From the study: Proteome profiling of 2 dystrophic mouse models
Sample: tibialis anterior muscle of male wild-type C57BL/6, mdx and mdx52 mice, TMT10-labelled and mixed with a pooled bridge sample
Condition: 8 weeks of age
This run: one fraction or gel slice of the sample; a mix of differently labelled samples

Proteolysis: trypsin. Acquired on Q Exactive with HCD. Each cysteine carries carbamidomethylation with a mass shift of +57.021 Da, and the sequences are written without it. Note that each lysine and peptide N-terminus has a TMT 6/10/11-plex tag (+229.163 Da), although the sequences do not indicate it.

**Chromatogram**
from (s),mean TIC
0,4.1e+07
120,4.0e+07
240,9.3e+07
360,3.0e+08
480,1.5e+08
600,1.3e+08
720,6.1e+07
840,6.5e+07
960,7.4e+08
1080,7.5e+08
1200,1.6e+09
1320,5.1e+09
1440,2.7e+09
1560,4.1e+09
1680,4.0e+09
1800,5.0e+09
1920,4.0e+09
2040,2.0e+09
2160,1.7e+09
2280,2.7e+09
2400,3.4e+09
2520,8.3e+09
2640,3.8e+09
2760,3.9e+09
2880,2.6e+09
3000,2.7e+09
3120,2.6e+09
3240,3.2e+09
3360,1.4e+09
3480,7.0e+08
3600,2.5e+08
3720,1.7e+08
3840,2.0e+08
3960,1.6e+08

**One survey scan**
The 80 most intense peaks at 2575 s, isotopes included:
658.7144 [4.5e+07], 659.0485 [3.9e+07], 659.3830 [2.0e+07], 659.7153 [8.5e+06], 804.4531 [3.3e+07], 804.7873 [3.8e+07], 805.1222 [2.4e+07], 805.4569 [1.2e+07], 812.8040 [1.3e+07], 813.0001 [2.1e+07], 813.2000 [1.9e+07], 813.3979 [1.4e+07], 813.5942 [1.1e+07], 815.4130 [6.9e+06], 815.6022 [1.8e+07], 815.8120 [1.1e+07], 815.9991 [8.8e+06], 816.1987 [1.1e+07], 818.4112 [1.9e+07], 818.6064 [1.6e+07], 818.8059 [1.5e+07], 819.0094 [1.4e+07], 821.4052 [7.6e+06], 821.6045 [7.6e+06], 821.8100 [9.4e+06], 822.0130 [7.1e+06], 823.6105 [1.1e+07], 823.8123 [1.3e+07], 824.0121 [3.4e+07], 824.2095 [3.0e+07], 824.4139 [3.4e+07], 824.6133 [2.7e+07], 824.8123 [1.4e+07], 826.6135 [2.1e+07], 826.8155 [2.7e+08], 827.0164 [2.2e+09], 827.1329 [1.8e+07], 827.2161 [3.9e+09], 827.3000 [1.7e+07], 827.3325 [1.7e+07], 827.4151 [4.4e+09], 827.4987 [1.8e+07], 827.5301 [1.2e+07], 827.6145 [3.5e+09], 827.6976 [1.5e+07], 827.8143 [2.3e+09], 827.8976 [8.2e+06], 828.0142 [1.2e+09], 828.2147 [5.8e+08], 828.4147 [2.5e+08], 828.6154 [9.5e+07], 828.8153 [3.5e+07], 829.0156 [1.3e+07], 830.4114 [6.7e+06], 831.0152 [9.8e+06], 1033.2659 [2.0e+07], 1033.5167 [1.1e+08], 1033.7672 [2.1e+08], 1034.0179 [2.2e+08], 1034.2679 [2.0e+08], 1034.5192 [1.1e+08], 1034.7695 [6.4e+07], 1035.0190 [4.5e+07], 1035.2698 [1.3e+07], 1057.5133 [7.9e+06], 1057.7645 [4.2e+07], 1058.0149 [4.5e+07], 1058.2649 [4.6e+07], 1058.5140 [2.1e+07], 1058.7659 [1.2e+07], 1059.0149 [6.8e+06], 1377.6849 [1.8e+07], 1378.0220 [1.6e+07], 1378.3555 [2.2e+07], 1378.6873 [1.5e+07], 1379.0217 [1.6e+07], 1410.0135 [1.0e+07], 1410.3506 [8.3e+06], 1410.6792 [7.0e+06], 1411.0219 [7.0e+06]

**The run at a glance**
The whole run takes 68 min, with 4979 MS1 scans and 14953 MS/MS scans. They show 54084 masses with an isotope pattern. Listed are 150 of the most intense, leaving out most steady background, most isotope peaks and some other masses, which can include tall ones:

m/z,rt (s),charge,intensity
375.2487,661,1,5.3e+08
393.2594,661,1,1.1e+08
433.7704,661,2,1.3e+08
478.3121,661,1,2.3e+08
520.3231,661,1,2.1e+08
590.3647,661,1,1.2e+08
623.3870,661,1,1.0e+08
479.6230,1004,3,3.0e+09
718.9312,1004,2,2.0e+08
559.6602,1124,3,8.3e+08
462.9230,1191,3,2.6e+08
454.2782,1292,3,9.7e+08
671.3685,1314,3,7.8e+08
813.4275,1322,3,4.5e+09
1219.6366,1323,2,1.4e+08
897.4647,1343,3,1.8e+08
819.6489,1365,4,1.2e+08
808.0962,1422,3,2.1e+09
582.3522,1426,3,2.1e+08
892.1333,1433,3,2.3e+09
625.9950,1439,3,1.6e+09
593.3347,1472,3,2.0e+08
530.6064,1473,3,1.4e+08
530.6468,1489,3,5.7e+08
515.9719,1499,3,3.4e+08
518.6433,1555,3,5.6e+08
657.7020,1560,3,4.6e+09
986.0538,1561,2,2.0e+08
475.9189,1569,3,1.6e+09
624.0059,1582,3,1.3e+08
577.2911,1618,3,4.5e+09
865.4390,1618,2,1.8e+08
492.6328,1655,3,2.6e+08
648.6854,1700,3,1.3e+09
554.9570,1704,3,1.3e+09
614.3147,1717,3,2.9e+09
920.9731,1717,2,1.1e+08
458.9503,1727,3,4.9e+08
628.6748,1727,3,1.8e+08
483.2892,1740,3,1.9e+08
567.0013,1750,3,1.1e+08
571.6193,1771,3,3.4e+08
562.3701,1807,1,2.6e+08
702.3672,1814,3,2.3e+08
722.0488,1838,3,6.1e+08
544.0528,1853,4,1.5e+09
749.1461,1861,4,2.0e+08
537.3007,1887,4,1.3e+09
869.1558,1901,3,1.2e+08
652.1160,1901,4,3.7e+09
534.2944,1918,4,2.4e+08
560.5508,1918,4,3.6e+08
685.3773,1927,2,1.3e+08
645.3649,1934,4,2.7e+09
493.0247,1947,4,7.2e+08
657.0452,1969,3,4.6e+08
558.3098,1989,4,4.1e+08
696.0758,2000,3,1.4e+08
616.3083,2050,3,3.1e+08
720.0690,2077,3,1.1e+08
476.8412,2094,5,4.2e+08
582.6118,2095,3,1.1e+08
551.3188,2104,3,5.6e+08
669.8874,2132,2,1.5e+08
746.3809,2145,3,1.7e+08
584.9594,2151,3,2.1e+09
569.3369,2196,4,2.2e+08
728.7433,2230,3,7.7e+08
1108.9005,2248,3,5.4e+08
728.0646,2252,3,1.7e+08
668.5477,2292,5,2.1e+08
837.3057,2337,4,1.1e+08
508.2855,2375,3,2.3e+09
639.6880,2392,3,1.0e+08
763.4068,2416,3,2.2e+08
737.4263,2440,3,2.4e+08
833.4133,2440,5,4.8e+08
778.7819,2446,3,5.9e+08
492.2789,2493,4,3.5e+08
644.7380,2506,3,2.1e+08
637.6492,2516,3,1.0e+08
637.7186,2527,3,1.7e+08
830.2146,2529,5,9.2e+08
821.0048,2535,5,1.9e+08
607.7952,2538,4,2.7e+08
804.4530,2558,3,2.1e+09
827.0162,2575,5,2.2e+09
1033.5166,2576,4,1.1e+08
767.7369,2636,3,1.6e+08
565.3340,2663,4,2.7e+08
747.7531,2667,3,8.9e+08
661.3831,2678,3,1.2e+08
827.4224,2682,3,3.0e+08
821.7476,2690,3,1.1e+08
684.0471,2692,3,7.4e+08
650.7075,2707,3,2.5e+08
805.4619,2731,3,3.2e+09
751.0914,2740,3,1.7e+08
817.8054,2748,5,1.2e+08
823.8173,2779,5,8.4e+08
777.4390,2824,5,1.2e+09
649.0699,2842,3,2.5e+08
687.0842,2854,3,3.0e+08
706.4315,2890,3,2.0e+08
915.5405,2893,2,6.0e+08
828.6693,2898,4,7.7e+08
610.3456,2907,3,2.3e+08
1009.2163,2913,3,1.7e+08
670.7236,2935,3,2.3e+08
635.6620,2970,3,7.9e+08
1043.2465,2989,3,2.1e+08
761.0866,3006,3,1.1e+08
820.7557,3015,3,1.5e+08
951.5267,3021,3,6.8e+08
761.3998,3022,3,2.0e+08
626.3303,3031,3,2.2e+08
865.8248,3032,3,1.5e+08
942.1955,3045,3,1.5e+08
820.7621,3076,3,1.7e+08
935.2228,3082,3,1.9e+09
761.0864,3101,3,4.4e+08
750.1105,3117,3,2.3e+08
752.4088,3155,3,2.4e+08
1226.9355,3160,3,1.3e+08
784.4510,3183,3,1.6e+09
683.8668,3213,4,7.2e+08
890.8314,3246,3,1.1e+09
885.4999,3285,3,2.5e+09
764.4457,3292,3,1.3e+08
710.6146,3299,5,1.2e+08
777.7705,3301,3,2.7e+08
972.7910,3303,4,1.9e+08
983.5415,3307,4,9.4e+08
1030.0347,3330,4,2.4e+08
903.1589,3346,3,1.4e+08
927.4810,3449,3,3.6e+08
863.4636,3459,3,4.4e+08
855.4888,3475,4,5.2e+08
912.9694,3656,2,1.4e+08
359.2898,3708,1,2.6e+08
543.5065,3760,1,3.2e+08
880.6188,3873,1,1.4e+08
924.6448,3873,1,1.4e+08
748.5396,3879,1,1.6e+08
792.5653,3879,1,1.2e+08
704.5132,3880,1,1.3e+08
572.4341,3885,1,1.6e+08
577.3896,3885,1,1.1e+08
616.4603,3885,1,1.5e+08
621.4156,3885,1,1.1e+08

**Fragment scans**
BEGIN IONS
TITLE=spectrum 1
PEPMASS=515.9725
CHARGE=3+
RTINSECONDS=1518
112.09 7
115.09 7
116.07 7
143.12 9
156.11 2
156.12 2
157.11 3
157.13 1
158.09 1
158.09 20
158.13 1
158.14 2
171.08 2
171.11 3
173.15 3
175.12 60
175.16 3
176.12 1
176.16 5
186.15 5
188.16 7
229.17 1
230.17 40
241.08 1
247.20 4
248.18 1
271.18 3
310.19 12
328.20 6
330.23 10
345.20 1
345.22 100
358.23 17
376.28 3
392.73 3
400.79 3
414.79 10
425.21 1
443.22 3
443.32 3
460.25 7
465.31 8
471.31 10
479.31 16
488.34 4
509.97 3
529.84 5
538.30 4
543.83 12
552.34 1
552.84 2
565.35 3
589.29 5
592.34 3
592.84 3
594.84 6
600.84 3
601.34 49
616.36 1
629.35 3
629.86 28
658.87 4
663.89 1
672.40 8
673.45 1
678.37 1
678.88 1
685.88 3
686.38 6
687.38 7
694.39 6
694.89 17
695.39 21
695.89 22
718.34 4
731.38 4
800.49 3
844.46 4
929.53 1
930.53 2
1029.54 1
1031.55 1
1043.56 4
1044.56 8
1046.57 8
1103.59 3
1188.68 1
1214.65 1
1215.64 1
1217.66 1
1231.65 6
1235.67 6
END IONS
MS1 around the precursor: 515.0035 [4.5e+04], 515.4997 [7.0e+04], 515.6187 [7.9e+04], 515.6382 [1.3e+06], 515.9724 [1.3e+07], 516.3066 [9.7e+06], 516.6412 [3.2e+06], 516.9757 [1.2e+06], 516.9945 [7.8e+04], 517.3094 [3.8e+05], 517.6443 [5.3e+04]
Call: QLKEEDGLR - firm
Protein: Vesicle-associated membrane protein-associated protein B (Vapb, Q9QY76)
Labelled peaks: 112.09 is immonium R-NH3, 143.12 is GL-CO internal, 157.11 is y1-H2O, 158.09 is y1-NH3, 171.11 is GL internal, 175.12 is y1, 230.17 is intact tag, 271.18 is y2-NH3, 328.20 is y3-NH3, 330.23 is a1, 345.22 is y3, 358.23 is b1, 414.79 is b3(2+), 443.22 is y4-NH3, 443.32 is a2, 460.25 is y4, 471.31 is b2, 479.31 is b4(2+), 509.97 is parent-H2O(3+), 538.30 is y7(2+), 543.83 is b5(2+), 589.29 is y5, 592.34 is b6-H2O(2+), 592.84 is b6-NH3(2+), 594.84 is y8(2+), 601.34 is b6(2+), 629.86 is b7(2+), 718.34 is y6, 731.38 is KEED internal, 1188.68 is y8

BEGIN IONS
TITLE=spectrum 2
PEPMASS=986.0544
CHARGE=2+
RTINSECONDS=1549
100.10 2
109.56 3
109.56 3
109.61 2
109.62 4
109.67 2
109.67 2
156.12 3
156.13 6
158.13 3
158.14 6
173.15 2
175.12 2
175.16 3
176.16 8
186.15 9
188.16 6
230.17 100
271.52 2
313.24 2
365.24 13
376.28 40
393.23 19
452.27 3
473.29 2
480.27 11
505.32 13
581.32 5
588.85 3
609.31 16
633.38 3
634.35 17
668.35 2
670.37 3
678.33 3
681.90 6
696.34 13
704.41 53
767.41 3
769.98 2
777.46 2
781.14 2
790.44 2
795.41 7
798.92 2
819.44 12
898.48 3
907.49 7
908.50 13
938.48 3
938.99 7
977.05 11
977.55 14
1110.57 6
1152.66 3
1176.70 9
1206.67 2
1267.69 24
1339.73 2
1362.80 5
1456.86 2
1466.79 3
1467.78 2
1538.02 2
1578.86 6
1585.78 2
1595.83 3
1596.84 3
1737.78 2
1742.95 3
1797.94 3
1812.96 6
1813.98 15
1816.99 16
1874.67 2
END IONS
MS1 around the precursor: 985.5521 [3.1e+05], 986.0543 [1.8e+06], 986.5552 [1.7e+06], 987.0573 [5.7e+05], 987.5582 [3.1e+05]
Call: YSESVKDAQEK - firm
Protein: Tropomyosin beta chain (Tpm2, P58774)
Labelled peaks: 230.17 is intact tag, 365.24 is a1, 376.28 is y1, 393.23 is b1, 452.27 is a2, 473.29 is KD internal, 480.27 is b2, 505.32 is y2, 581.32 is a3, 588.85 is y6(2+), 609.31 is b3, 633.38 is y3, 634.35 is b7(2+), 668.35 is a4, 678.33 is b4-H2O, 681.90 is y8(2+), 696.34 is b4, 704.41 is y4, 767.41 is a5, 795.41 is b5, 819.44 is y5, 977.05 is parent-H2O(2+), 977.55 is parent-NH3(2+), 1152.66 is b6, 1176.70 is y6, 1267.69 is b7, 1362.80 is y8, 1466.79 is b9, 1578.86 is y10, 1595.83 is b10, 1596.84 is b10 iso1

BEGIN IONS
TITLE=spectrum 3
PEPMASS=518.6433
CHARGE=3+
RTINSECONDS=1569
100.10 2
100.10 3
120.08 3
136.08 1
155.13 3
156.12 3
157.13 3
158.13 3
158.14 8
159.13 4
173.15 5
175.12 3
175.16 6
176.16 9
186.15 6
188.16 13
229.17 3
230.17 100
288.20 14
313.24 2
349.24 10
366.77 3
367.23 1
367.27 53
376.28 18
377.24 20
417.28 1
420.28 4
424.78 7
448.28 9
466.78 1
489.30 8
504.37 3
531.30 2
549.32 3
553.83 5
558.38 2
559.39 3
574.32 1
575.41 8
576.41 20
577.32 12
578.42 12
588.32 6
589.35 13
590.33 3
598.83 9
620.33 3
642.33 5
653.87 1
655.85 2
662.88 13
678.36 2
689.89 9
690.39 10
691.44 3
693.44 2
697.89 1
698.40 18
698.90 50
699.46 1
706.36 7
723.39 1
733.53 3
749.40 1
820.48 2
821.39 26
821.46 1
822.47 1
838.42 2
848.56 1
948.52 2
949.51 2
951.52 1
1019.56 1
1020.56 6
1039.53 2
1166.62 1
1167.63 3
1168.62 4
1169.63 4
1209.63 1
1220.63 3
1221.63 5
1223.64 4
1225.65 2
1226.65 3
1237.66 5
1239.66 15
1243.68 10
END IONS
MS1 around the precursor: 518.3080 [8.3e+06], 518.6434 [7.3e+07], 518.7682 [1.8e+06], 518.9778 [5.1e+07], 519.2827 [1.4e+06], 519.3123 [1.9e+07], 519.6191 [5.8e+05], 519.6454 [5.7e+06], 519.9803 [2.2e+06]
Call: FAEEDKK - firm
Protein: Endoplasmic reticulum chaperone BiP (Hspa5, P20029)
Labelled peaks: 120.08 is immonium F, 230.17 is intact tag, 349.24 is a1, 367.27 is y2(2+), 376.28 is y1, 377.24 is b1, 420.28 is a2, 424.78 is y3(2+), 448.28 is b2, 489.30 is y4(2+), 549.32 is a3, 553.83 is y5(2+), 577.32 is b3, 589.35 is y6(2+), 678.36 is a4, 706.36 is b4, 733.53 is y2, 821.39 is b5, 848.56 is y3

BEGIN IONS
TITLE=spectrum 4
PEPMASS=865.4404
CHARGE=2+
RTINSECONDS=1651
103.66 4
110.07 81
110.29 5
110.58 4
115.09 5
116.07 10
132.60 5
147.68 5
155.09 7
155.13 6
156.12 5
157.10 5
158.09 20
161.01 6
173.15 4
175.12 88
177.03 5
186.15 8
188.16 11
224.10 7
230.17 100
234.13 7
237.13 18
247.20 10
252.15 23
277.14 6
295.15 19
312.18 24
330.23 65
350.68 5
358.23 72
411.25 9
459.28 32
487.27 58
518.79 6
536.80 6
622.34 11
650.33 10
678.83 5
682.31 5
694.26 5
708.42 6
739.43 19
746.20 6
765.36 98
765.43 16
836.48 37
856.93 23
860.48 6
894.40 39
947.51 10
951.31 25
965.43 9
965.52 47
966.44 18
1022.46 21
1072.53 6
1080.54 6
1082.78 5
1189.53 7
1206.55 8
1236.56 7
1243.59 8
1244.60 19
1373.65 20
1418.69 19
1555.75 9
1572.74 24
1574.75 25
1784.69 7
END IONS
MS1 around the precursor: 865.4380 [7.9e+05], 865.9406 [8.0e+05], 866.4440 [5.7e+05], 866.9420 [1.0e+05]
Call: QEYDEAGPSIVHR - firm
Protein: Actin, alpha skeletal muscle (Acta1, P68134) (or a close relative)
Labelled peaks: 110.07 is immonium H, 158.09 is y1-NH3, 175.12 is y1, 230.17 is intact tag, 237.13 is VH internal, 295.15 is y2-NH3, 312.18 is y2, 330.23 is a1, 358.23 is b1, 411.25 is y3, 459.28 is a2, 487.27 is b2, 622.34 is a3, 650.33 is b3, 708.42 is y6, 765.36 is b4, 765.43 is y7, 836.48 is y8, 856.93 is parent-NH3(2+), 894.40 is b5, 947.51 is y9-H2O, 965.43 is b6, 965.52 is y9, 1022.46 is b7, 1080.54 is y10, 1189.53 is b9-NH3, 1206.55 is b9, 1243.59 is y11, 1418.69 is b11, 1555.75 is b12

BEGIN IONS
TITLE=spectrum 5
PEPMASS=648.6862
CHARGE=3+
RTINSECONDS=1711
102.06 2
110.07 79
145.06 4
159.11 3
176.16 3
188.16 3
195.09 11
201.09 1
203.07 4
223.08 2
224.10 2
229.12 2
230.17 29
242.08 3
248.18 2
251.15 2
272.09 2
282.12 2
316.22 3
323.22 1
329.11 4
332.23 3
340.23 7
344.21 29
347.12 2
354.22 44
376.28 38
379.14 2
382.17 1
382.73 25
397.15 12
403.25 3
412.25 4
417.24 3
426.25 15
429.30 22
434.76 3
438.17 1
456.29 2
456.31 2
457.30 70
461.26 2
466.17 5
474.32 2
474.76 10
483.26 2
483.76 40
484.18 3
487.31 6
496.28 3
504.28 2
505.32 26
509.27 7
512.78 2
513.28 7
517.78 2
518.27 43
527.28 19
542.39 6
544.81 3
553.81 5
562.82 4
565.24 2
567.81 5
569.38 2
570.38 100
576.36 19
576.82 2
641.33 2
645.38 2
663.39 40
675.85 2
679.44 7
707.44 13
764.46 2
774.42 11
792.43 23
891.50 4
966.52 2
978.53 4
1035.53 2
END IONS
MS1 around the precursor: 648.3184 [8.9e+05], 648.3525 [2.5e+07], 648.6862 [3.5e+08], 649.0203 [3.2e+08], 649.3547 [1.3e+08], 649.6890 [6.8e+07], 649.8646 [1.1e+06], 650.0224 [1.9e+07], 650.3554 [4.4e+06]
Call: NIIHGSDSVESAEK - firm
Protein: Nucleoside diphosphate kinase B (Nme2, Q01768)
Labelled peaks: 102.06 is immonium E, 110.07 is immonium H, 145.06 is GS internal, 195.09 is HG internal, 201.09 is AE internal, 203.07 is SD internal, 229.12 is VE internal, 230.17 is intact tag, 251.15 is IH internal, 282.12 is HGS internal, 316.22 is a1, 344.21 is b1, 347.12 is GSDS internal, 354.22 is b4(2+), 376.28 is y1, 382.73 is b5(2+), 397.15 is HGSD internal, 417.24 is b6-H2O(2+), 426.25 is b6(2+), 429.30 is a2, 457.30 is b2, 474.76 is b7-H2O(2+), 483.76 is b7(2+), 487.31 is y2-H2O, 505.32 is y2, 518.27 is b8-H2O(2+), 527.28 is b8(2+), 542.39 is a3, 567.81 is b9-H2O(2+), 570.38 is b3, 576.36 is y3, 576.82 is b9(2+), 641.33 is b10(2+), 645.38 is y4-H2O, 663.39 is y4, 675.85 is b11-H2O(2+), 679.44 is a4, 707.44 is b4, 764.46 is b5, 774.42 is y5-H2O, 792.43 is y5, 891.50 is y6, 966.52 is b7, 978.53 is y7, 1035.53 is b8-H2O

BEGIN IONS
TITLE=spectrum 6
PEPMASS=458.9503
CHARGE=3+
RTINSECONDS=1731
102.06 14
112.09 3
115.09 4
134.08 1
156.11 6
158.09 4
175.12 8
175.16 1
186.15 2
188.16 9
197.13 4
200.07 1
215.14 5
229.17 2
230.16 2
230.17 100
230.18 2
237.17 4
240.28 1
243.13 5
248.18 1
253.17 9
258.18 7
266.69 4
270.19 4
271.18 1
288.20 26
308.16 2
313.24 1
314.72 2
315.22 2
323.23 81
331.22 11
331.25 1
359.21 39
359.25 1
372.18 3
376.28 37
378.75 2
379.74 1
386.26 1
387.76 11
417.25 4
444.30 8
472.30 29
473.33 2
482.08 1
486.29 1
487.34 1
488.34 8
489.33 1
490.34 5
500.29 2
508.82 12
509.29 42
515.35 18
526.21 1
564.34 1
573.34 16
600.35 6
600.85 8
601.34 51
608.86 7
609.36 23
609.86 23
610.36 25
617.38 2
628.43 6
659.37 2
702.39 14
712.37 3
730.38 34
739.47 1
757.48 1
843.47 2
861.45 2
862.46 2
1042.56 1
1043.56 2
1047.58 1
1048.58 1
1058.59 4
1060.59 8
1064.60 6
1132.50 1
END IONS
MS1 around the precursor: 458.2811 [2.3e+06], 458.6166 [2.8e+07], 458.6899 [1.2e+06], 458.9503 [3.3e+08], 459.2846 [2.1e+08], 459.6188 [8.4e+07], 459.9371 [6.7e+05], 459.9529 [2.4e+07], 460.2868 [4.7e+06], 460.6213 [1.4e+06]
Call: ELEEIRK - good / ELEELRK - speculative
Mass alone cannot separate the I and L versions.
Protein: Ubiquitin-conjugating enzyme E2 L3 (Ube2l3, P68037) (or a close relative)
Labelled peaks for the leading candidate: 102.06 is immonium E, 112.09 is immonium R-NH3, 215.14 is LE-CO internal, 230.17 is intact tag, 243.13 is LE internal, 258.18 is y2-NH3(2+), 266.69 is y2(2+), 270.19 is IR internal, 314.72 is y3-NH3(2+), 323.23 is y3(2+), 331.22 is a1, 359.21 is b1, 359.25 is y1-NH3, 372.18 is LEE internal, 376.28 is y1, 378.75 is y4-H2O(2+), 387.76 is y4(2+), 444.30 is a2, 472.30 is b2, 500.29 is b6(2+), 508.82 is y6(2+), 515.35 is y2-NH3, 573.34 is a3, 601.34 is b3, 628.43 is y3-NH3, 702.39 is a4, 712.37 is b4-H2O, 730.38 is b4, 757.48 is y4-NH3, 843.47 is b5

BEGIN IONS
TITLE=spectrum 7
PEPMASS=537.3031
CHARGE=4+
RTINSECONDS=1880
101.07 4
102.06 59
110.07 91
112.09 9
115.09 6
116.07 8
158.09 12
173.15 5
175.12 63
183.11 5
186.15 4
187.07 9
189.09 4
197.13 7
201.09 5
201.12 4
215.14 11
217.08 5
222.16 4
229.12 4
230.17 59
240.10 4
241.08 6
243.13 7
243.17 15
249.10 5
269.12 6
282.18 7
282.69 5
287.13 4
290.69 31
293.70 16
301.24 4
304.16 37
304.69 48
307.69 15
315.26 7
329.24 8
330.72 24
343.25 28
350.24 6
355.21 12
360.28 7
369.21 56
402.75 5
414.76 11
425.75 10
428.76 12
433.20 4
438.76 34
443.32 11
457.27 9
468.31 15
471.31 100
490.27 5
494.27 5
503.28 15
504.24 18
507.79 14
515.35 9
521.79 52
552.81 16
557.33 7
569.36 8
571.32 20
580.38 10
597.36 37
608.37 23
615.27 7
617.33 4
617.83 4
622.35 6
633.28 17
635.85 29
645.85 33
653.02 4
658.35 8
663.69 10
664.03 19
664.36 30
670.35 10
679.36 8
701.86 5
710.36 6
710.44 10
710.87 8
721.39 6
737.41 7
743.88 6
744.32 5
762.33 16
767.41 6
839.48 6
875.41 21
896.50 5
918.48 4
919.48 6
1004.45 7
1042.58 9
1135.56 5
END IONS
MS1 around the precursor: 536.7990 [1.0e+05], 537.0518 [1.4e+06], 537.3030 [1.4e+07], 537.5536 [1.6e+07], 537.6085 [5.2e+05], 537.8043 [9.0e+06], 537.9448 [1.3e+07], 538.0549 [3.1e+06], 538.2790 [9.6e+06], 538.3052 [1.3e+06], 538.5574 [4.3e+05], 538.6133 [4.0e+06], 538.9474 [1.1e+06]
Call: VRELEGEVESEQKR - firm
Protein: Myosin-2 (Myh2, G3UW82)
Labelled peaks: 101.07 is immonium Q, 102.06 is immonium E, 112.09 is immonium R-NH3, 158.09 is y1-NH3, 175.12 is y1, 230.17 is intact tag, 243.17 is b2(2+), 301.24 is a1, 307.69 is b3(2+), 329.24 is b1, 330.72 is y3(2+), 428.76 is b5(2+), 438.76 is y5(2+), 457.27 is b6(2+), 468.31 is b2-NH3, 494.27 is y6-H2O(2+), 503.28 is y6(2+), 515.35 is y2-NH3, 521.79 is b7(2+), 552.81 is y7(2+), 571.32 is b8(2+), 597.36 is b3-NH3, 617.33 is y8(2+), 617.83 is y8(2+) iso1, 635.85 is b9(2+), 645.85 is y9(2+), 670.35 is b10-H2O(2+), 679.36 is b10(2+), 710.36 is y10(2+), 710.44 is b4-NH3, 710.87 is y10(2+) iso1, 743.88 is b11(2+), 839.48 is b5-NH3, 896.50 is b6-NH3, 1042.58 is b7

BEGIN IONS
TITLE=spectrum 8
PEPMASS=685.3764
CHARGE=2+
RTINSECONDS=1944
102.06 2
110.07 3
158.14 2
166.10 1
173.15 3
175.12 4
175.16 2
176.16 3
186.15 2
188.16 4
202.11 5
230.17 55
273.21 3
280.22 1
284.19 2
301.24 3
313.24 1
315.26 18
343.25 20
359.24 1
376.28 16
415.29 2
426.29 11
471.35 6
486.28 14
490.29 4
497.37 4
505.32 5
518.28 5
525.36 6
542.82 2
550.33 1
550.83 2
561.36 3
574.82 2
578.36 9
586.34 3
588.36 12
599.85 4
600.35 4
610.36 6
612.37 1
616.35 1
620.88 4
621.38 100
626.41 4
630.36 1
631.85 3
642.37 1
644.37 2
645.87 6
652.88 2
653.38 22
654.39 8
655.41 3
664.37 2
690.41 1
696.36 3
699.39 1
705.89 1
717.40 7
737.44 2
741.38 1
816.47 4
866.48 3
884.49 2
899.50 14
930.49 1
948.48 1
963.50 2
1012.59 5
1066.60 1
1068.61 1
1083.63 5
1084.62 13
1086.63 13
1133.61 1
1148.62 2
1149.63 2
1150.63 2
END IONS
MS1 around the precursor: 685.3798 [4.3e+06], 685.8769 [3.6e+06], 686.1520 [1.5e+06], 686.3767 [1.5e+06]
Call: LM(ox)VEM(ox)EK - good
Protein: Creatine kinase M-type (Ckm, P07310)
Labelled peaks: 102.06 is immonium E, 230.17 is intact tag, 315.26 is a1, 343.25 is b1, 376.28 is y1, 426.29 is b2-CH4SO, 490.29 is b2, 505.32 is y2, 525.36 is b3-CH4SO, 561.36 is a3, 588.36 is y3-CH4SO, 653.38 is parent-CH4SO(2+), 717.40 is y4-CH4SO, 816.47 is y5-CH4SO, 930.49 is b6-CH4SO, 963.50 is y6-CH4SO

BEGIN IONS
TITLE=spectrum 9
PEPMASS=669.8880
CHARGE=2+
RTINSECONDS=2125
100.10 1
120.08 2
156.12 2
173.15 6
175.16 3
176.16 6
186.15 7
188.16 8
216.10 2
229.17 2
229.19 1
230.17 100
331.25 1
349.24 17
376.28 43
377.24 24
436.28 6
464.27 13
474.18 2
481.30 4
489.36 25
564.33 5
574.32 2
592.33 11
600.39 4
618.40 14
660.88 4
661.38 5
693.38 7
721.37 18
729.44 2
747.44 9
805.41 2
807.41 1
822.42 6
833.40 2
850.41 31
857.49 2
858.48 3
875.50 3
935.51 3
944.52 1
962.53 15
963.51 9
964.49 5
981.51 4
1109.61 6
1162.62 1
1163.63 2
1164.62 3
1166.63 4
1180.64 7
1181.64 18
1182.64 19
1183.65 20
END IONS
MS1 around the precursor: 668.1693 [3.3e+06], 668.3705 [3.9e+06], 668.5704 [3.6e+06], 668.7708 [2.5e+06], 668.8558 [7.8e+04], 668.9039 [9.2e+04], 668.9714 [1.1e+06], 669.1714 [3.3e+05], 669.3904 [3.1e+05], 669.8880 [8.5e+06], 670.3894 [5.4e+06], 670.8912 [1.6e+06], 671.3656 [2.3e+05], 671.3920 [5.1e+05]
Call: FSQEEIK - firm
Protein: Myosin regulatory light chain 11 (Myl11, P97457) (or a close relative)
Labelled peaks: 120.08 is immonium F, 216.10 is SQ internal, 230.17 is intact tag, 349.24 is a1, 376.28 is y1, 377.24 is b1, 436.28 is a2, 464.27 is b2, 474.18 is SQEE internal, 489.36 is y2, 564.33 is a3, 574.32 is b3-H2O, 592.33 is b3, 600.39 is y3-H2O, 618.40 is y3, 660.88 is parent-H2O(2+), 661.38 is parent-NH3(2+), 693.38 is a4, 721.37 is b4, 729.44 is y4-H2O, 747.44 is y4, 822.42 is a5, 850.41 is b5, 857.49 is y5-H2O, 858.48 is y5-NH3, 875.50 is y5, 944.52 is y6-H2O, 962.53 is y6

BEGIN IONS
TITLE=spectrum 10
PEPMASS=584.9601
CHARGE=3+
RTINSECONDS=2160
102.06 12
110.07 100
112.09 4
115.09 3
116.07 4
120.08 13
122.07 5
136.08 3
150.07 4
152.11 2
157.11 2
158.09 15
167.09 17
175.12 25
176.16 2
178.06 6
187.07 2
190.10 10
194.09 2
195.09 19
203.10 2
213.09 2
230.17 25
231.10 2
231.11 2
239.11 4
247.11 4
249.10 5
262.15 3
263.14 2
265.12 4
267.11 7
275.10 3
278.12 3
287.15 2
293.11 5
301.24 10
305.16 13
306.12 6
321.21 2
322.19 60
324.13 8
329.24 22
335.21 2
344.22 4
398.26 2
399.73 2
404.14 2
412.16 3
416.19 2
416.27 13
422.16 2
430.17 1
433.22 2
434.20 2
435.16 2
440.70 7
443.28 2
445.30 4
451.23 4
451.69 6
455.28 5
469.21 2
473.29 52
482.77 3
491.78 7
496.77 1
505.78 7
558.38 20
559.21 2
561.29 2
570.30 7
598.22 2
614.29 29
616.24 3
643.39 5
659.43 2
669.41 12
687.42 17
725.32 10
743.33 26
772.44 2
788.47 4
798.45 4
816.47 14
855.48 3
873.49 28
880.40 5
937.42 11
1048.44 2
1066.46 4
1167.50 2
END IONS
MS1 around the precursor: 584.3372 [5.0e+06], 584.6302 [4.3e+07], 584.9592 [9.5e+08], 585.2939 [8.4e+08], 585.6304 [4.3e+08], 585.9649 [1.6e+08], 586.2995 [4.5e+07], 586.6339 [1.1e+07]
Call: VSGLTEGHEYEFR - good
Protein: Titin (Ttn, A2ASS6)
Labelled peaks: 102.06 is immonium E, 110.07 is immonium H, 112.09 is immonium R-NH3, 120.08 is immonium F, 136.08 is immonium Y, 157.11 is y1-H2O, 158.09 is y1-NH3, 167.09 is GH-CO internal, 175.12 is y1, 187.07 is EG internal, 195.09 is GH internal, 203.10 is TE-CO internal, 213.09 is TE-H2O internal, 230.17 is intact tag, 231.10 is TE internal, 239.11 is HE-CO internal, 249.10 is HE-H2O internal, 265.12 is EY-CO internal, 267.11 is HE internal, 275.10 is EY-H2O internal, 293.11 is EY internal, 301.24 is a1, 305.16 is y2-NH3, 306.12 is EGH-H2O internal, 322.19 is y2, 324.13 is EGH internal, 329.24 is b1, 398.26 is b2-H2O, 404.14 is EYE-H2O internal, 412.16 is HEY-H2O internal, 416.27 is b2, 422.16 is EYE internal, 430.17 is HEY internal, 433.22 is y3-H2O, 434.20 is y3-NH3, 440.70 is y6(2+), 445.30 is a3, 451.23 is y3, 455.28 is b3-H2O, 469.21 is y7(2+), 473.29 is b3, 496.77 is b8-H2O(2+), 505.78 is b8(2+), 559.21 is HEYE internal, 561.29 is b9-H2O(2+), 570.30 is b9(2+), 614.29 is y4, 659.43 is a5, 669.41 is b5-H2O, 687.42 is b5, 725.32 is y5-H2O, 743.33 is y5, 788.47 is a6, 798.45 is b6-H2O, 816.47 is b6, 855.48 is b7-H2O, 873.49 is b7, 880.40 is y6, 937.42 is y7, 1048.44 is y8-H2O, 1066.46 is y8, 1167.50 is y9

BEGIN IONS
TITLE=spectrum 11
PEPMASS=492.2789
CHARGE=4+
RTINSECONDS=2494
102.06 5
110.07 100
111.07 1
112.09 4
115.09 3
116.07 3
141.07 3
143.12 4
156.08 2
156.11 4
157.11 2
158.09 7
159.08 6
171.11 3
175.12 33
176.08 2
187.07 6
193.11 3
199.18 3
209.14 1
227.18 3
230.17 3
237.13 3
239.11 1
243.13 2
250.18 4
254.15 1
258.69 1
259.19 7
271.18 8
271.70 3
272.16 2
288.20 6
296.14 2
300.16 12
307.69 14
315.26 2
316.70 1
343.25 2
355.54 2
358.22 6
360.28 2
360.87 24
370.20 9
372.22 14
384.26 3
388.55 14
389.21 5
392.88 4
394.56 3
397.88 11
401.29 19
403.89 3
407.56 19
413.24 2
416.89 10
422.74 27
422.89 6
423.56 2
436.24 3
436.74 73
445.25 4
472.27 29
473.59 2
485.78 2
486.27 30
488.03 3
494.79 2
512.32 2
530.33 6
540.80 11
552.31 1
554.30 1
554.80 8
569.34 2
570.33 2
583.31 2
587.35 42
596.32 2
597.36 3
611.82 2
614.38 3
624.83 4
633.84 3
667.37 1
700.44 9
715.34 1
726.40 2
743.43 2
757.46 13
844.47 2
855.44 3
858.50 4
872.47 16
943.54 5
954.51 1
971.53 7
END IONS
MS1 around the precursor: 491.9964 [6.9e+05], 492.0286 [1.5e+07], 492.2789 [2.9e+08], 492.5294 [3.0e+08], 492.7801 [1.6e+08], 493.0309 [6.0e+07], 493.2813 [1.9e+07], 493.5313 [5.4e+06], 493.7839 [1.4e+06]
Call: LRDEEVHTGLGELLR - firm
Protein: Serpin H1 (Serpinh1, P19324)
Labelled peaks: 102.06 is immonium E, 110.07 is immonium H, 112.09 is immonium R-NH3, 141.07 is TG-H2O internal, 143.12 is GL-CO internal, 157.11 is y1-H2O, 158.09 is y1-NH3, 159.08 is TG internal, 171.11 is GL internal, 175.12 is y1, 187.07 is GE internal, 199.18 is LL-CO internal, 209.14 is VH-CO internal, 227.18 is LL internal, 230.17 is intact tag, 237.13 is VH internal, 239.11 is HT internal, 243.13 is EL internal, 250.18 is b2(2+), 254.15 is TGL-H2O internal, 271.18 is y2-NH3, 272.16 is TGL internal, 288.20 is y2, 296.14 is HTG internal, 300.16 is LGE internal, 307.69 is b3(2+), 315.26 is a1, 343.25 is b1, 370.20 is b7(3+), 372.22 is b4(2+), 384.26 is y3-NH3, 401.29 is y3, 403.89 is b8(3+), 413.24 is LGEL internal, 422.89 is b9(3+), 436.74 is b5(2+), 486.27 is b6(2+), 488.03 is parent-NH3(4+), 512.32 is y4-H2O, 530.33 is y4, 554.80 is b7(2+), 569.34 is y5-H2O, 570.33 is y5-NH3, 587.35 is y5, 596.32 is b8-H2O(2+), 597.36 is b3-NH3, 614.38 is b3, 624.83 is b9-H2O(2+), 633.84 is b9(2+), 700.44 is y6, 726.40 is b4-NH3, 743.43 is b4, 757.46 is y7, 844.47 is a5, 855.44 is b5-NH3, 858.50 is y8, 872.47 is b5, 943.54 is a6, 954.51 is b6-NH3, 971.53 is b6

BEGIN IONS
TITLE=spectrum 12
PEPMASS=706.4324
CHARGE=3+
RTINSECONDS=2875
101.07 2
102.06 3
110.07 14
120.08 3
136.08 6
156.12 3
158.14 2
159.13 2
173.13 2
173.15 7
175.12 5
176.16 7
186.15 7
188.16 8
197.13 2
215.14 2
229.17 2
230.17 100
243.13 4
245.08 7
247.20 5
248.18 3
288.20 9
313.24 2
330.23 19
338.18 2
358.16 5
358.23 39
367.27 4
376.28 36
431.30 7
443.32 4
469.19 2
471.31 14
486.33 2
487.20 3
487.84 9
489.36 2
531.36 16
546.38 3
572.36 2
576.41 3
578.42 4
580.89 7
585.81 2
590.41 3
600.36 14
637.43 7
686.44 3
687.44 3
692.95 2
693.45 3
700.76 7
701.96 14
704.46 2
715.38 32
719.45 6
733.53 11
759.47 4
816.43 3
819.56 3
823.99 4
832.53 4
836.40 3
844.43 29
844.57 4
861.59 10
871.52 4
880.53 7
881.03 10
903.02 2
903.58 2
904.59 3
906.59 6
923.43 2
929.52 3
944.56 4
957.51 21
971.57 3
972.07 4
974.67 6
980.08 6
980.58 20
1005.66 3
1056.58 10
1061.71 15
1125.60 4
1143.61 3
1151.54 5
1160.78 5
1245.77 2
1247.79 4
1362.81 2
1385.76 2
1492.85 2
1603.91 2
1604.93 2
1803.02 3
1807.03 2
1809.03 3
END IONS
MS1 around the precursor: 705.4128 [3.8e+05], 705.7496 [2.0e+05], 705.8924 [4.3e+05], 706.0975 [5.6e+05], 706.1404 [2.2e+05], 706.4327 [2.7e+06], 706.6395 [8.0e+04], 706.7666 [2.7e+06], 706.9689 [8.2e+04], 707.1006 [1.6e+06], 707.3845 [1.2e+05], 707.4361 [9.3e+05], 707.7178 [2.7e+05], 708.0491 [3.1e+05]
Call: QLEDELVSLQKK - firm
Protein: Tropomyosin alpha-1 chain (Tpm1, P58771)
Labelled peaks: 101.07 is immonium Q, 102.06 is immonium E, 215.14 is LE-CO internal, 230.17 is intact tag, 243.13 is LE internal, 245.08 is ED internal, 330.23 is a1, 358.16 is LED internal, 358.23 is b1, 367.27 is y2(2+), 376.28 is y1, 431.30 is y3(2+), 443.32 is a2, 471.31 is b2, 486.33 is QK internal, 487.20 is LEDE internal, 487.84 is y4(2+), 531.36 is y5(2+), 572.36 is a3, 580.89 is y6(2+), 600.36 is b3, 637.43 is y7(2+), 686.44 is SLQK internal, 692.95 is y8-H2O(2+), 693.45 is y8-NH3(2+), 700.76 is parent-NH3(3+), 701.96 is y8(2+), 715.38 is b4, 733.53 is y2, 759.47 is y9(2+), 816.43 is a5, 823.99 is y10(2+), 844.43 is b5, 844.57 is y3-NH3, 861.59 is y3, 871.52 is b11(2+), 880.53 is y11(2+), 881.03 is y11(2+) iso1, 929.52 is a6, 957.51 is b6, 974.67 is y4, 1056.58 is b7, 1061.71 is y5, 1125.60 is b8-H2O, 1143.61 is b8, 1160.78 is y6

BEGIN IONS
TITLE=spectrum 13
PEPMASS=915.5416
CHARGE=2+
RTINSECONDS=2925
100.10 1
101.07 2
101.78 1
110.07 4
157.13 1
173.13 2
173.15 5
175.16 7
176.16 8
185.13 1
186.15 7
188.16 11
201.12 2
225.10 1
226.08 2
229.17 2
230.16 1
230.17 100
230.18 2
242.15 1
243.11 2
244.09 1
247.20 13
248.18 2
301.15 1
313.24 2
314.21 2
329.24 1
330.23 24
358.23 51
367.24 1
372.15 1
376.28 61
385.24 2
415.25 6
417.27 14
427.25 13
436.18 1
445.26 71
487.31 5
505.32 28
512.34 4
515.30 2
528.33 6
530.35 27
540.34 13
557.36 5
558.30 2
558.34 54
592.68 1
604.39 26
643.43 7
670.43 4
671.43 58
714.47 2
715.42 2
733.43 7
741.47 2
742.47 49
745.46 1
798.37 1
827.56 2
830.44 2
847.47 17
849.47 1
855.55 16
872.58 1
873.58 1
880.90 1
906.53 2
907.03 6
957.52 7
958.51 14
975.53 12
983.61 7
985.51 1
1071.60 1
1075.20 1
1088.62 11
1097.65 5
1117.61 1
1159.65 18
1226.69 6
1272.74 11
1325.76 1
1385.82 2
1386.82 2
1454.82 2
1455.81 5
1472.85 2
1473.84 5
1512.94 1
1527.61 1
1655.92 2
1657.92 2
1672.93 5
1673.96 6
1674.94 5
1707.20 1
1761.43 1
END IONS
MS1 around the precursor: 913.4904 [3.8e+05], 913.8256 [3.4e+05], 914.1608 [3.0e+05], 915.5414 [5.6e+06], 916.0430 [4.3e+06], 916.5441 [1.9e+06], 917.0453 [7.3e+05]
Call: QSILAIQNEVEK - firm
Protein: Alpha-actinin-2 (Actn2, Q9JI91)
Labelled peaks: 101.07 is immonium Q, 157.13 is LA-CO internal, 173.13 is SI-CO internal, 185.13 is LA internal, 201.12 is SI internal, 226.08 is NE-H2O internal, 230.17 is intact tag, 242.15 is IQ internal, 243.11 is QN internal, 244.09 is NE internal, 314.21 is SIL internal, 330.23 is a1, 358.23 is b1, 372.15 is QNE internal, 376.28 is y1, 385.24 is SILA internal, 417.27 is a2, 427.25 is b2-H2O, 445.26 is b2, 487.31 is y2-H2O, 505.32 is y2, 530.35 is a3, 540.34 is b3-H2O, 558.34 is b3, 604.39 is y3, 643.43 is a4, 671.43 is b4, 714.47 is a5, 715.42 is y4-H2O, 733.43 is y4, 742.47 is b5, 827.56 is a6, 830.44 is y5-NH3, 847.47 is y5, 855.55 is b6, 906.53 is parent-H2O(2+), 907.03 is parent-NH3(2+), 957.52 is y6-H2O, 958.51 is y6-NH3, 975.53 is y6, 983.61 is b7, 1088.62 is y7, 1097.65 is b8, 1159.65 is y8, 1226.69 is b9, 1272.74 is y9, 1325.76 is b10, 1385.82 is y10, 1386.82 is y10 iso1, 1472.85 is y11

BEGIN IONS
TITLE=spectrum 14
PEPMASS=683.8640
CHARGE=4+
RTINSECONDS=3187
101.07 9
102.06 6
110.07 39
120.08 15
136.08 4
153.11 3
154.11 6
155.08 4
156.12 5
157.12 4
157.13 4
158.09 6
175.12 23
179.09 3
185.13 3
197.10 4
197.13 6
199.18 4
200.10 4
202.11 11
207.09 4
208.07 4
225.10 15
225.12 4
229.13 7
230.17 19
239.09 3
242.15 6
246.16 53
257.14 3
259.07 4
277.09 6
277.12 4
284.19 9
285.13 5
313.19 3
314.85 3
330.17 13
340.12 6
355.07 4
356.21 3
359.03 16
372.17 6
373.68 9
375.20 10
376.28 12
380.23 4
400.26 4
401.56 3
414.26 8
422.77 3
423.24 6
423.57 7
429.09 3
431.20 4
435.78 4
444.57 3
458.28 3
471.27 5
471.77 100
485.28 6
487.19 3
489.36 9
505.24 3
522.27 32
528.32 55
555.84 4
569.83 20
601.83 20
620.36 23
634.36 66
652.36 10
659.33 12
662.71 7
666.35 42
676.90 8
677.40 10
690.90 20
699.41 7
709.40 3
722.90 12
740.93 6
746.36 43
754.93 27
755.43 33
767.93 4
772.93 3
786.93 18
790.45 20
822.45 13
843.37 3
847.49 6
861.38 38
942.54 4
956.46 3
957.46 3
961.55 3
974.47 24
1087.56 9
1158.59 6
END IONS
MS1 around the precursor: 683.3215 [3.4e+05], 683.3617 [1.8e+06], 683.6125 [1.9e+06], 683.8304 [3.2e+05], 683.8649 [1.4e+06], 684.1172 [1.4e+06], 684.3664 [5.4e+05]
Call: QNKDLM(ox)ELQALIDSHFEAR - firm
Protein: Troponin T, fast skeletal muscle (Tnnt3, Q9QZ47)
Labelled peaks: 101.07 is immonium Q, 102.06 is immonium E, 110.07 is immonium H, 120.08 is immonium F, 158.09 is y1-NH3, 175.12 is y1, 229.13 is y2-NH3, 230.17 is intact tag, 246.16 is y2, 313.19 is LQA internal, 330.17 is y5(2+), 340.12 is DSH internal, 372.17 is SHF internal, 373.68 is y6(2+), 375.20 is y3, 431.20 is y7(2+), 487.19 is DSHF internal, 505.24 is y4-NH3, 522.27 is y4, 659.33 is y5, 746.36 is y6, 843.37 is y7-H2O, 861.38 is y7, 956.46 is y8-H2O, 957.46 is y8-H2O iso1, 974.47 is y8, 1087.56 is y9, 1158.59 is y10

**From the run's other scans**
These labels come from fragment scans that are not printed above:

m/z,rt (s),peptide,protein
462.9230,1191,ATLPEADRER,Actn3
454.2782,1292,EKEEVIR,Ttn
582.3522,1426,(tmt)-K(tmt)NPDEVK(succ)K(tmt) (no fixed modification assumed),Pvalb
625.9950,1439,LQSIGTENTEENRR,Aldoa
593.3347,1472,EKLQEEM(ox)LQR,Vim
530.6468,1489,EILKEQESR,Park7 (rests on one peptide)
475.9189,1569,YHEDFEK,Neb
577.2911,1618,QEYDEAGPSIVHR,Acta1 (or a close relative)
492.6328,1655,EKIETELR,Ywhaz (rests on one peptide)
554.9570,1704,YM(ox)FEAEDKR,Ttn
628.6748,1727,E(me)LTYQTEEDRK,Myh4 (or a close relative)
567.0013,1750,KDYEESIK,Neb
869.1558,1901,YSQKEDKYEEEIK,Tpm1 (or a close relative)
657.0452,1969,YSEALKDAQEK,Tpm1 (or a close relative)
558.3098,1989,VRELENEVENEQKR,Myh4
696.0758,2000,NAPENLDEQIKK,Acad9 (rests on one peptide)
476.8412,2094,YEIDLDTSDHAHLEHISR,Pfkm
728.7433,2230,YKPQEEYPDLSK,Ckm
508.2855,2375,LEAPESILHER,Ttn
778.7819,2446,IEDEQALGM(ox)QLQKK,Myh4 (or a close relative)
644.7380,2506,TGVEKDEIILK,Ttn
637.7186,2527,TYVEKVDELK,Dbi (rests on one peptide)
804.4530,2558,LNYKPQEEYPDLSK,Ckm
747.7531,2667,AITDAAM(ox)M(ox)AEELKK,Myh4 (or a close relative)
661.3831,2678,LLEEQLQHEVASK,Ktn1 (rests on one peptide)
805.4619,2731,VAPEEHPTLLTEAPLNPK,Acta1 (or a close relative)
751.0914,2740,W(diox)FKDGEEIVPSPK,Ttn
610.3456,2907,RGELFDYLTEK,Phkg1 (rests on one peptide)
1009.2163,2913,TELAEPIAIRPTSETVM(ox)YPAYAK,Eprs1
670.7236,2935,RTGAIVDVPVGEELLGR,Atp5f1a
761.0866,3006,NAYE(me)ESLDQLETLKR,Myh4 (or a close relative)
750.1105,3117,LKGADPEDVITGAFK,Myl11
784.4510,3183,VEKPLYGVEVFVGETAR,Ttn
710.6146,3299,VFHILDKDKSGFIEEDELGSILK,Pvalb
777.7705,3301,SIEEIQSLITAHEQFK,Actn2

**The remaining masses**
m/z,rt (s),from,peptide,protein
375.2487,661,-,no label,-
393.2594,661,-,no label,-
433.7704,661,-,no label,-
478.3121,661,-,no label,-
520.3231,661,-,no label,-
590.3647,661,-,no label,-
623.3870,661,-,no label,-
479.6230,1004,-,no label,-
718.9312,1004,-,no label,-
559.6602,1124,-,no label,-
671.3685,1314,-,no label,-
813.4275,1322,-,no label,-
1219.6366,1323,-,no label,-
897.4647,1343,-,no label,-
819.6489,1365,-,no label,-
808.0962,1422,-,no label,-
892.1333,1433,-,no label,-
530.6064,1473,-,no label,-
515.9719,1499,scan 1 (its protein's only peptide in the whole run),QLKEEDGLR,Vapb (rests on one peptide)
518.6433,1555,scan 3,FAEEDKK,Hspa5
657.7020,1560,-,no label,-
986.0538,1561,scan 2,YSESVKDAQEK,Tpm2
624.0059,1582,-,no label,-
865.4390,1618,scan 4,QEYDEAGPSIVHR,Acta1 (or a close relative)
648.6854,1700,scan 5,NIIHGSDSVESAEK,Nme2
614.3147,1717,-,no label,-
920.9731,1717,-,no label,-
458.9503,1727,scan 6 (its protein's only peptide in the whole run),ELEEIRK,Ube2l3 (or a close relative) (rests on one peptide)
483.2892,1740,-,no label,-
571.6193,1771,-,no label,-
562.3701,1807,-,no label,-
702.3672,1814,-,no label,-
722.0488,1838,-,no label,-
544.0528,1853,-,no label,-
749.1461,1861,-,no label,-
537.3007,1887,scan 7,VRELEGEVESEQKR,Myh2
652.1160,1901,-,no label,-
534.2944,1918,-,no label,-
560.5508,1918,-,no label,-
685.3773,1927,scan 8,LM(ox)VEM(ox)EK,Ckm
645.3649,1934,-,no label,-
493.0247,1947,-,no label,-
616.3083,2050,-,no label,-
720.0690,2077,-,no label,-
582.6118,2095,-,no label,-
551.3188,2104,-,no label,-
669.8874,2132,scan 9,FSQEEIK,Myl11 (or a close relative)
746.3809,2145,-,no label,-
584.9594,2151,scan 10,VSGLTEGHEYEFR,Ttn
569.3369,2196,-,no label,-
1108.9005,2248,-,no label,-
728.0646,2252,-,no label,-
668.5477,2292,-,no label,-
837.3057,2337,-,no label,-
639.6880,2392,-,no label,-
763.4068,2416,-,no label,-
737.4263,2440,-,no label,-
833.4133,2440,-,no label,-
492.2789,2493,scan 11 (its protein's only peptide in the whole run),LRDEEVHTGLGELLR,Serpinh1 (rests on one peptide)
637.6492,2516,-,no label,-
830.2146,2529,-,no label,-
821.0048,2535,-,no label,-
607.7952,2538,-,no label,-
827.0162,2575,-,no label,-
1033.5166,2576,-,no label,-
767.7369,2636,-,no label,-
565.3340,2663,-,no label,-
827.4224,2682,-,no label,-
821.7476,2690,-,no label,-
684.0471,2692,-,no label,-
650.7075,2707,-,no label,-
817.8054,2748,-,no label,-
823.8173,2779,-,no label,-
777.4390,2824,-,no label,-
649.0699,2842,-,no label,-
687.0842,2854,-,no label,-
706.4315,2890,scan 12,QLEDELVSLQKK,Tpm1
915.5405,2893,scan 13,QSILAIQNEVEK,Actn2
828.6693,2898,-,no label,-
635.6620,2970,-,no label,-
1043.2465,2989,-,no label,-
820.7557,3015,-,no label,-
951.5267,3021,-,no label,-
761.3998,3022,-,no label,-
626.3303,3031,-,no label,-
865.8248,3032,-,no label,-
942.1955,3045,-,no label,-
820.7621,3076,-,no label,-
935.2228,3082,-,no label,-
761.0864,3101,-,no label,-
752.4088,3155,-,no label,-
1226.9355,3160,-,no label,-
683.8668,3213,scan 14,QNKDLM(ox)ELQALIDSHFEAR,Tnnt3
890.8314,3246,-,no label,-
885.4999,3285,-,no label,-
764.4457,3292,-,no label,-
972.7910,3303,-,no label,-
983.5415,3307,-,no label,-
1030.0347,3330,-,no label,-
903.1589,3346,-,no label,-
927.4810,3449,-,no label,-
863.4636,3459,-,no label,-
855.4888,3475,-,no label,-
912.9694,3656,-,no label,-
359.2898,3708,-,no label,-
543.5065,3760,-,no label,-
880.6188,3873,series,"likely a PEG-type polymer or detergent, in a series 44.026 Da apart in neutral mass",-
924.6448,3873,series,"likely a PEG-type polymer or detergent, in a series 44.026 Da apart in neutral mass",-
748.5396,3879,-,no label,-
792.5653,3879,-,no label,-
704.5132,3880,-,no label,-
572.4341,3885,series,"likely a PEG-type polymer or detergent, in a series 44.026 Da apart in neutral mass",-
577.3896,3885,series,"likely a PEG-type polymer or detergent, in a series 44.026 Da apart in neutral mass",-
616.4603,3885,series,"likely a PEG-type polymer or detergent, in a series 44.026 Da apart in neutral mass",-
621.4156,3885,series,"likely a PEG-type polymer or detergent, in a series 44.026 Da apart in neutral mass",-

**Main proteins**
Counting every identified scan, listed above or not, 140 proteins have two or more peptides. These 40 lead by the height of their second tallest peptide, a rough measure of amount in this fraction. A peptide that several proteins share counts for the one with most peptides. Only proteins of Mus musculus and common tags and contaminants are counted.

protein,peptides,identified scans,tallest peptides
"Actin, alpha skeletal muscle (Acta1, P68134) (or a close relative)",16,68,4.5e+09 3.2e+09 8.4e+07
"Titin (Ttn, A2ASS6)",137,197,2.3e+09 2.1e+09 1.6e+09
"Creatine kinase M-type (Ckm, P07310)",18,29,2.1e+09 7.7e+08 1.3e+08
"Myosin-4 (Myh4, Q5SX39)",99,148,8.9e+08 5.9e+08 4.1e+08
"Myosin-2 (Myh2, G3UW82)",4,9,1.3e+09 4.2e+08 5.1e+06
"Alpha-actinin-2 (Actn2, Q9JI91)",10,15,6.0e+08 2.7e+08 1.4e+07
"Myosin regulatory light chain 11 (Myl11, P97457)",12,21,1.5e+09 2.3e+08 1.5e+08
"Tropomyosin alpha-1 chain (Tpm1, P58771)",28,49,4.6e+08 2.0e+08 1.2e+08
"Parvalbumin alpha (Pvalb, P32848)",8,10,2.1e+08 1.2e+08 6.9e+07
"Nebulin (Neb, A0A571BF58)",35,47,1.6e+09 1.1e+08 6.1e+07
"Plectin (Plec, Q9QXS1)",15,19,8.1e+07 7.9e+07 1.7e+07
"Myosin-1 (Myh1, Q5SX40)",30,48,8.6e+07 5.5e+07 4.1e+07
"Alpha-actinin-3 (Actn3, O88990)",16,19,2.6e+08 5.2e+07 3.6e+07
"Glycogen phosphorylase, muscle form (Pygm, Q9WUB3)",20,24,3.2e+08 4.4e+07 3.4e+07
"Fructose-bisphosphate aldolase A (Aldoa, P05064)",15,21,1.6e+09 3.7e+07 2.7e+07
"Cytoplasmic dynein 1 heavy chain 1 (Dync1h1, Q9JHU4)",5,7,3.7e+07 3.6e+07 3.9e+06
"Cardiomyopathy-associated protein 5 (Cmya5, Q70KF4)",5,7,7.4e+07 3.4e+07 5.1e+06
"Myosin light chain 1/3, skeletal muscle isoform (Myl1, P05977)",14,16,7.5e+07 3.3e+07 1.5e+07
"Sarcoplasmic/endoplasmic reticulum calcium ATPase 1 (Atp2a1, Q8R429)",17,17,3.4e+07 2.7e+07 1.3e+07
"Laminin subunit gamma-1 (Lamc1, P02468)",5,5,3.1e+07 2.5e+07 7.1e+06
"Triadin (Trdn, E9Q9K5)",3,3,5.0e+07 2.2e+07 1.4e+06
"ATP-dependent 6-phosphofructokinase, muscle type (Pfkm, P47857)",4,17,4.2e+08 1.9e+07 3.9e+06
"Tropomyosin beta chain (Tpm2, P58774)",19,33,2.0e+08 1.6e+07 1.6e+07
"Troponin I, fast skeletal muscle (Tnni2, P13412)",7,14,3.9e+07 1.6e+07 5.4e+06
"Myomesin-1 (Myom1, Q62234)",8,9,4.0e+07 1.6e+07 1.4e+07
"Trimeric intracellular cation channel type A (Tmem38a, Q3TMP8)",2,4,2.6e+07 1.6e+07
"Transitional endoplasmic reticulum ATPase (Vcp, Q01853)",4,5,2.7e+07 1.4e+07 2.1e+06
"Isoform 3 of Kinesin-like protein KIF1B (Kif1b, Q60575-3) (or a close relative)",2,2,1.8e+07 1.4e+07
"Myosin-binding protein C, slow-type (Mybpc1, A0A571BEN1)",10,10,1.4e+07 1.3e+07 6.6e+06
"Beta-enolase (Eno3, P21550)",13,13,1.6e+07 1.1e+07 8.2e+06
"Actin, cytoplasmic 2 (Actg1, P63260) (or a close relative)",2,3,8.6e+07 1.1e+07
"Albumin (Alb, P07724)",12,12,1.0e+07 9.9e+06 6.8e+06
"L-lactate dehydrogenase A chain (Ldha, P06151)",6,6,1.1e+07 9.7e+06 7.8e+06
"Phosphoglycerate mutase 2 (Pgam2, O70250)",3,7,2.2e+07 9.5e+06 2.3e+06
"Malate dehydrogenase, mitochondrial (Mdh2, P08249)",5,5,1.8e+07 8.6e+06 4.4e+06
"Myosin-7 (Myh7, Q91Z83) (or a close relative)",2,3,8.6e+06 8.4e+06
"Myosin-7B (Myh7b, A2AQP0)",2,2,2.9e+07 8.3e+06
"Collagen alpha-1(I) chain (Col1a1, P11087)",2,16,4.6e+07 7.7e+06
"Myomesin 2 (Myom2, Q14BI5)",8,9,6.4e+07 6.7e+06 2.0e+06
"Pyruvate kinase PKM (Pkm, P52480)",8,8,2.1e+07 6.5e+06 3.5e+06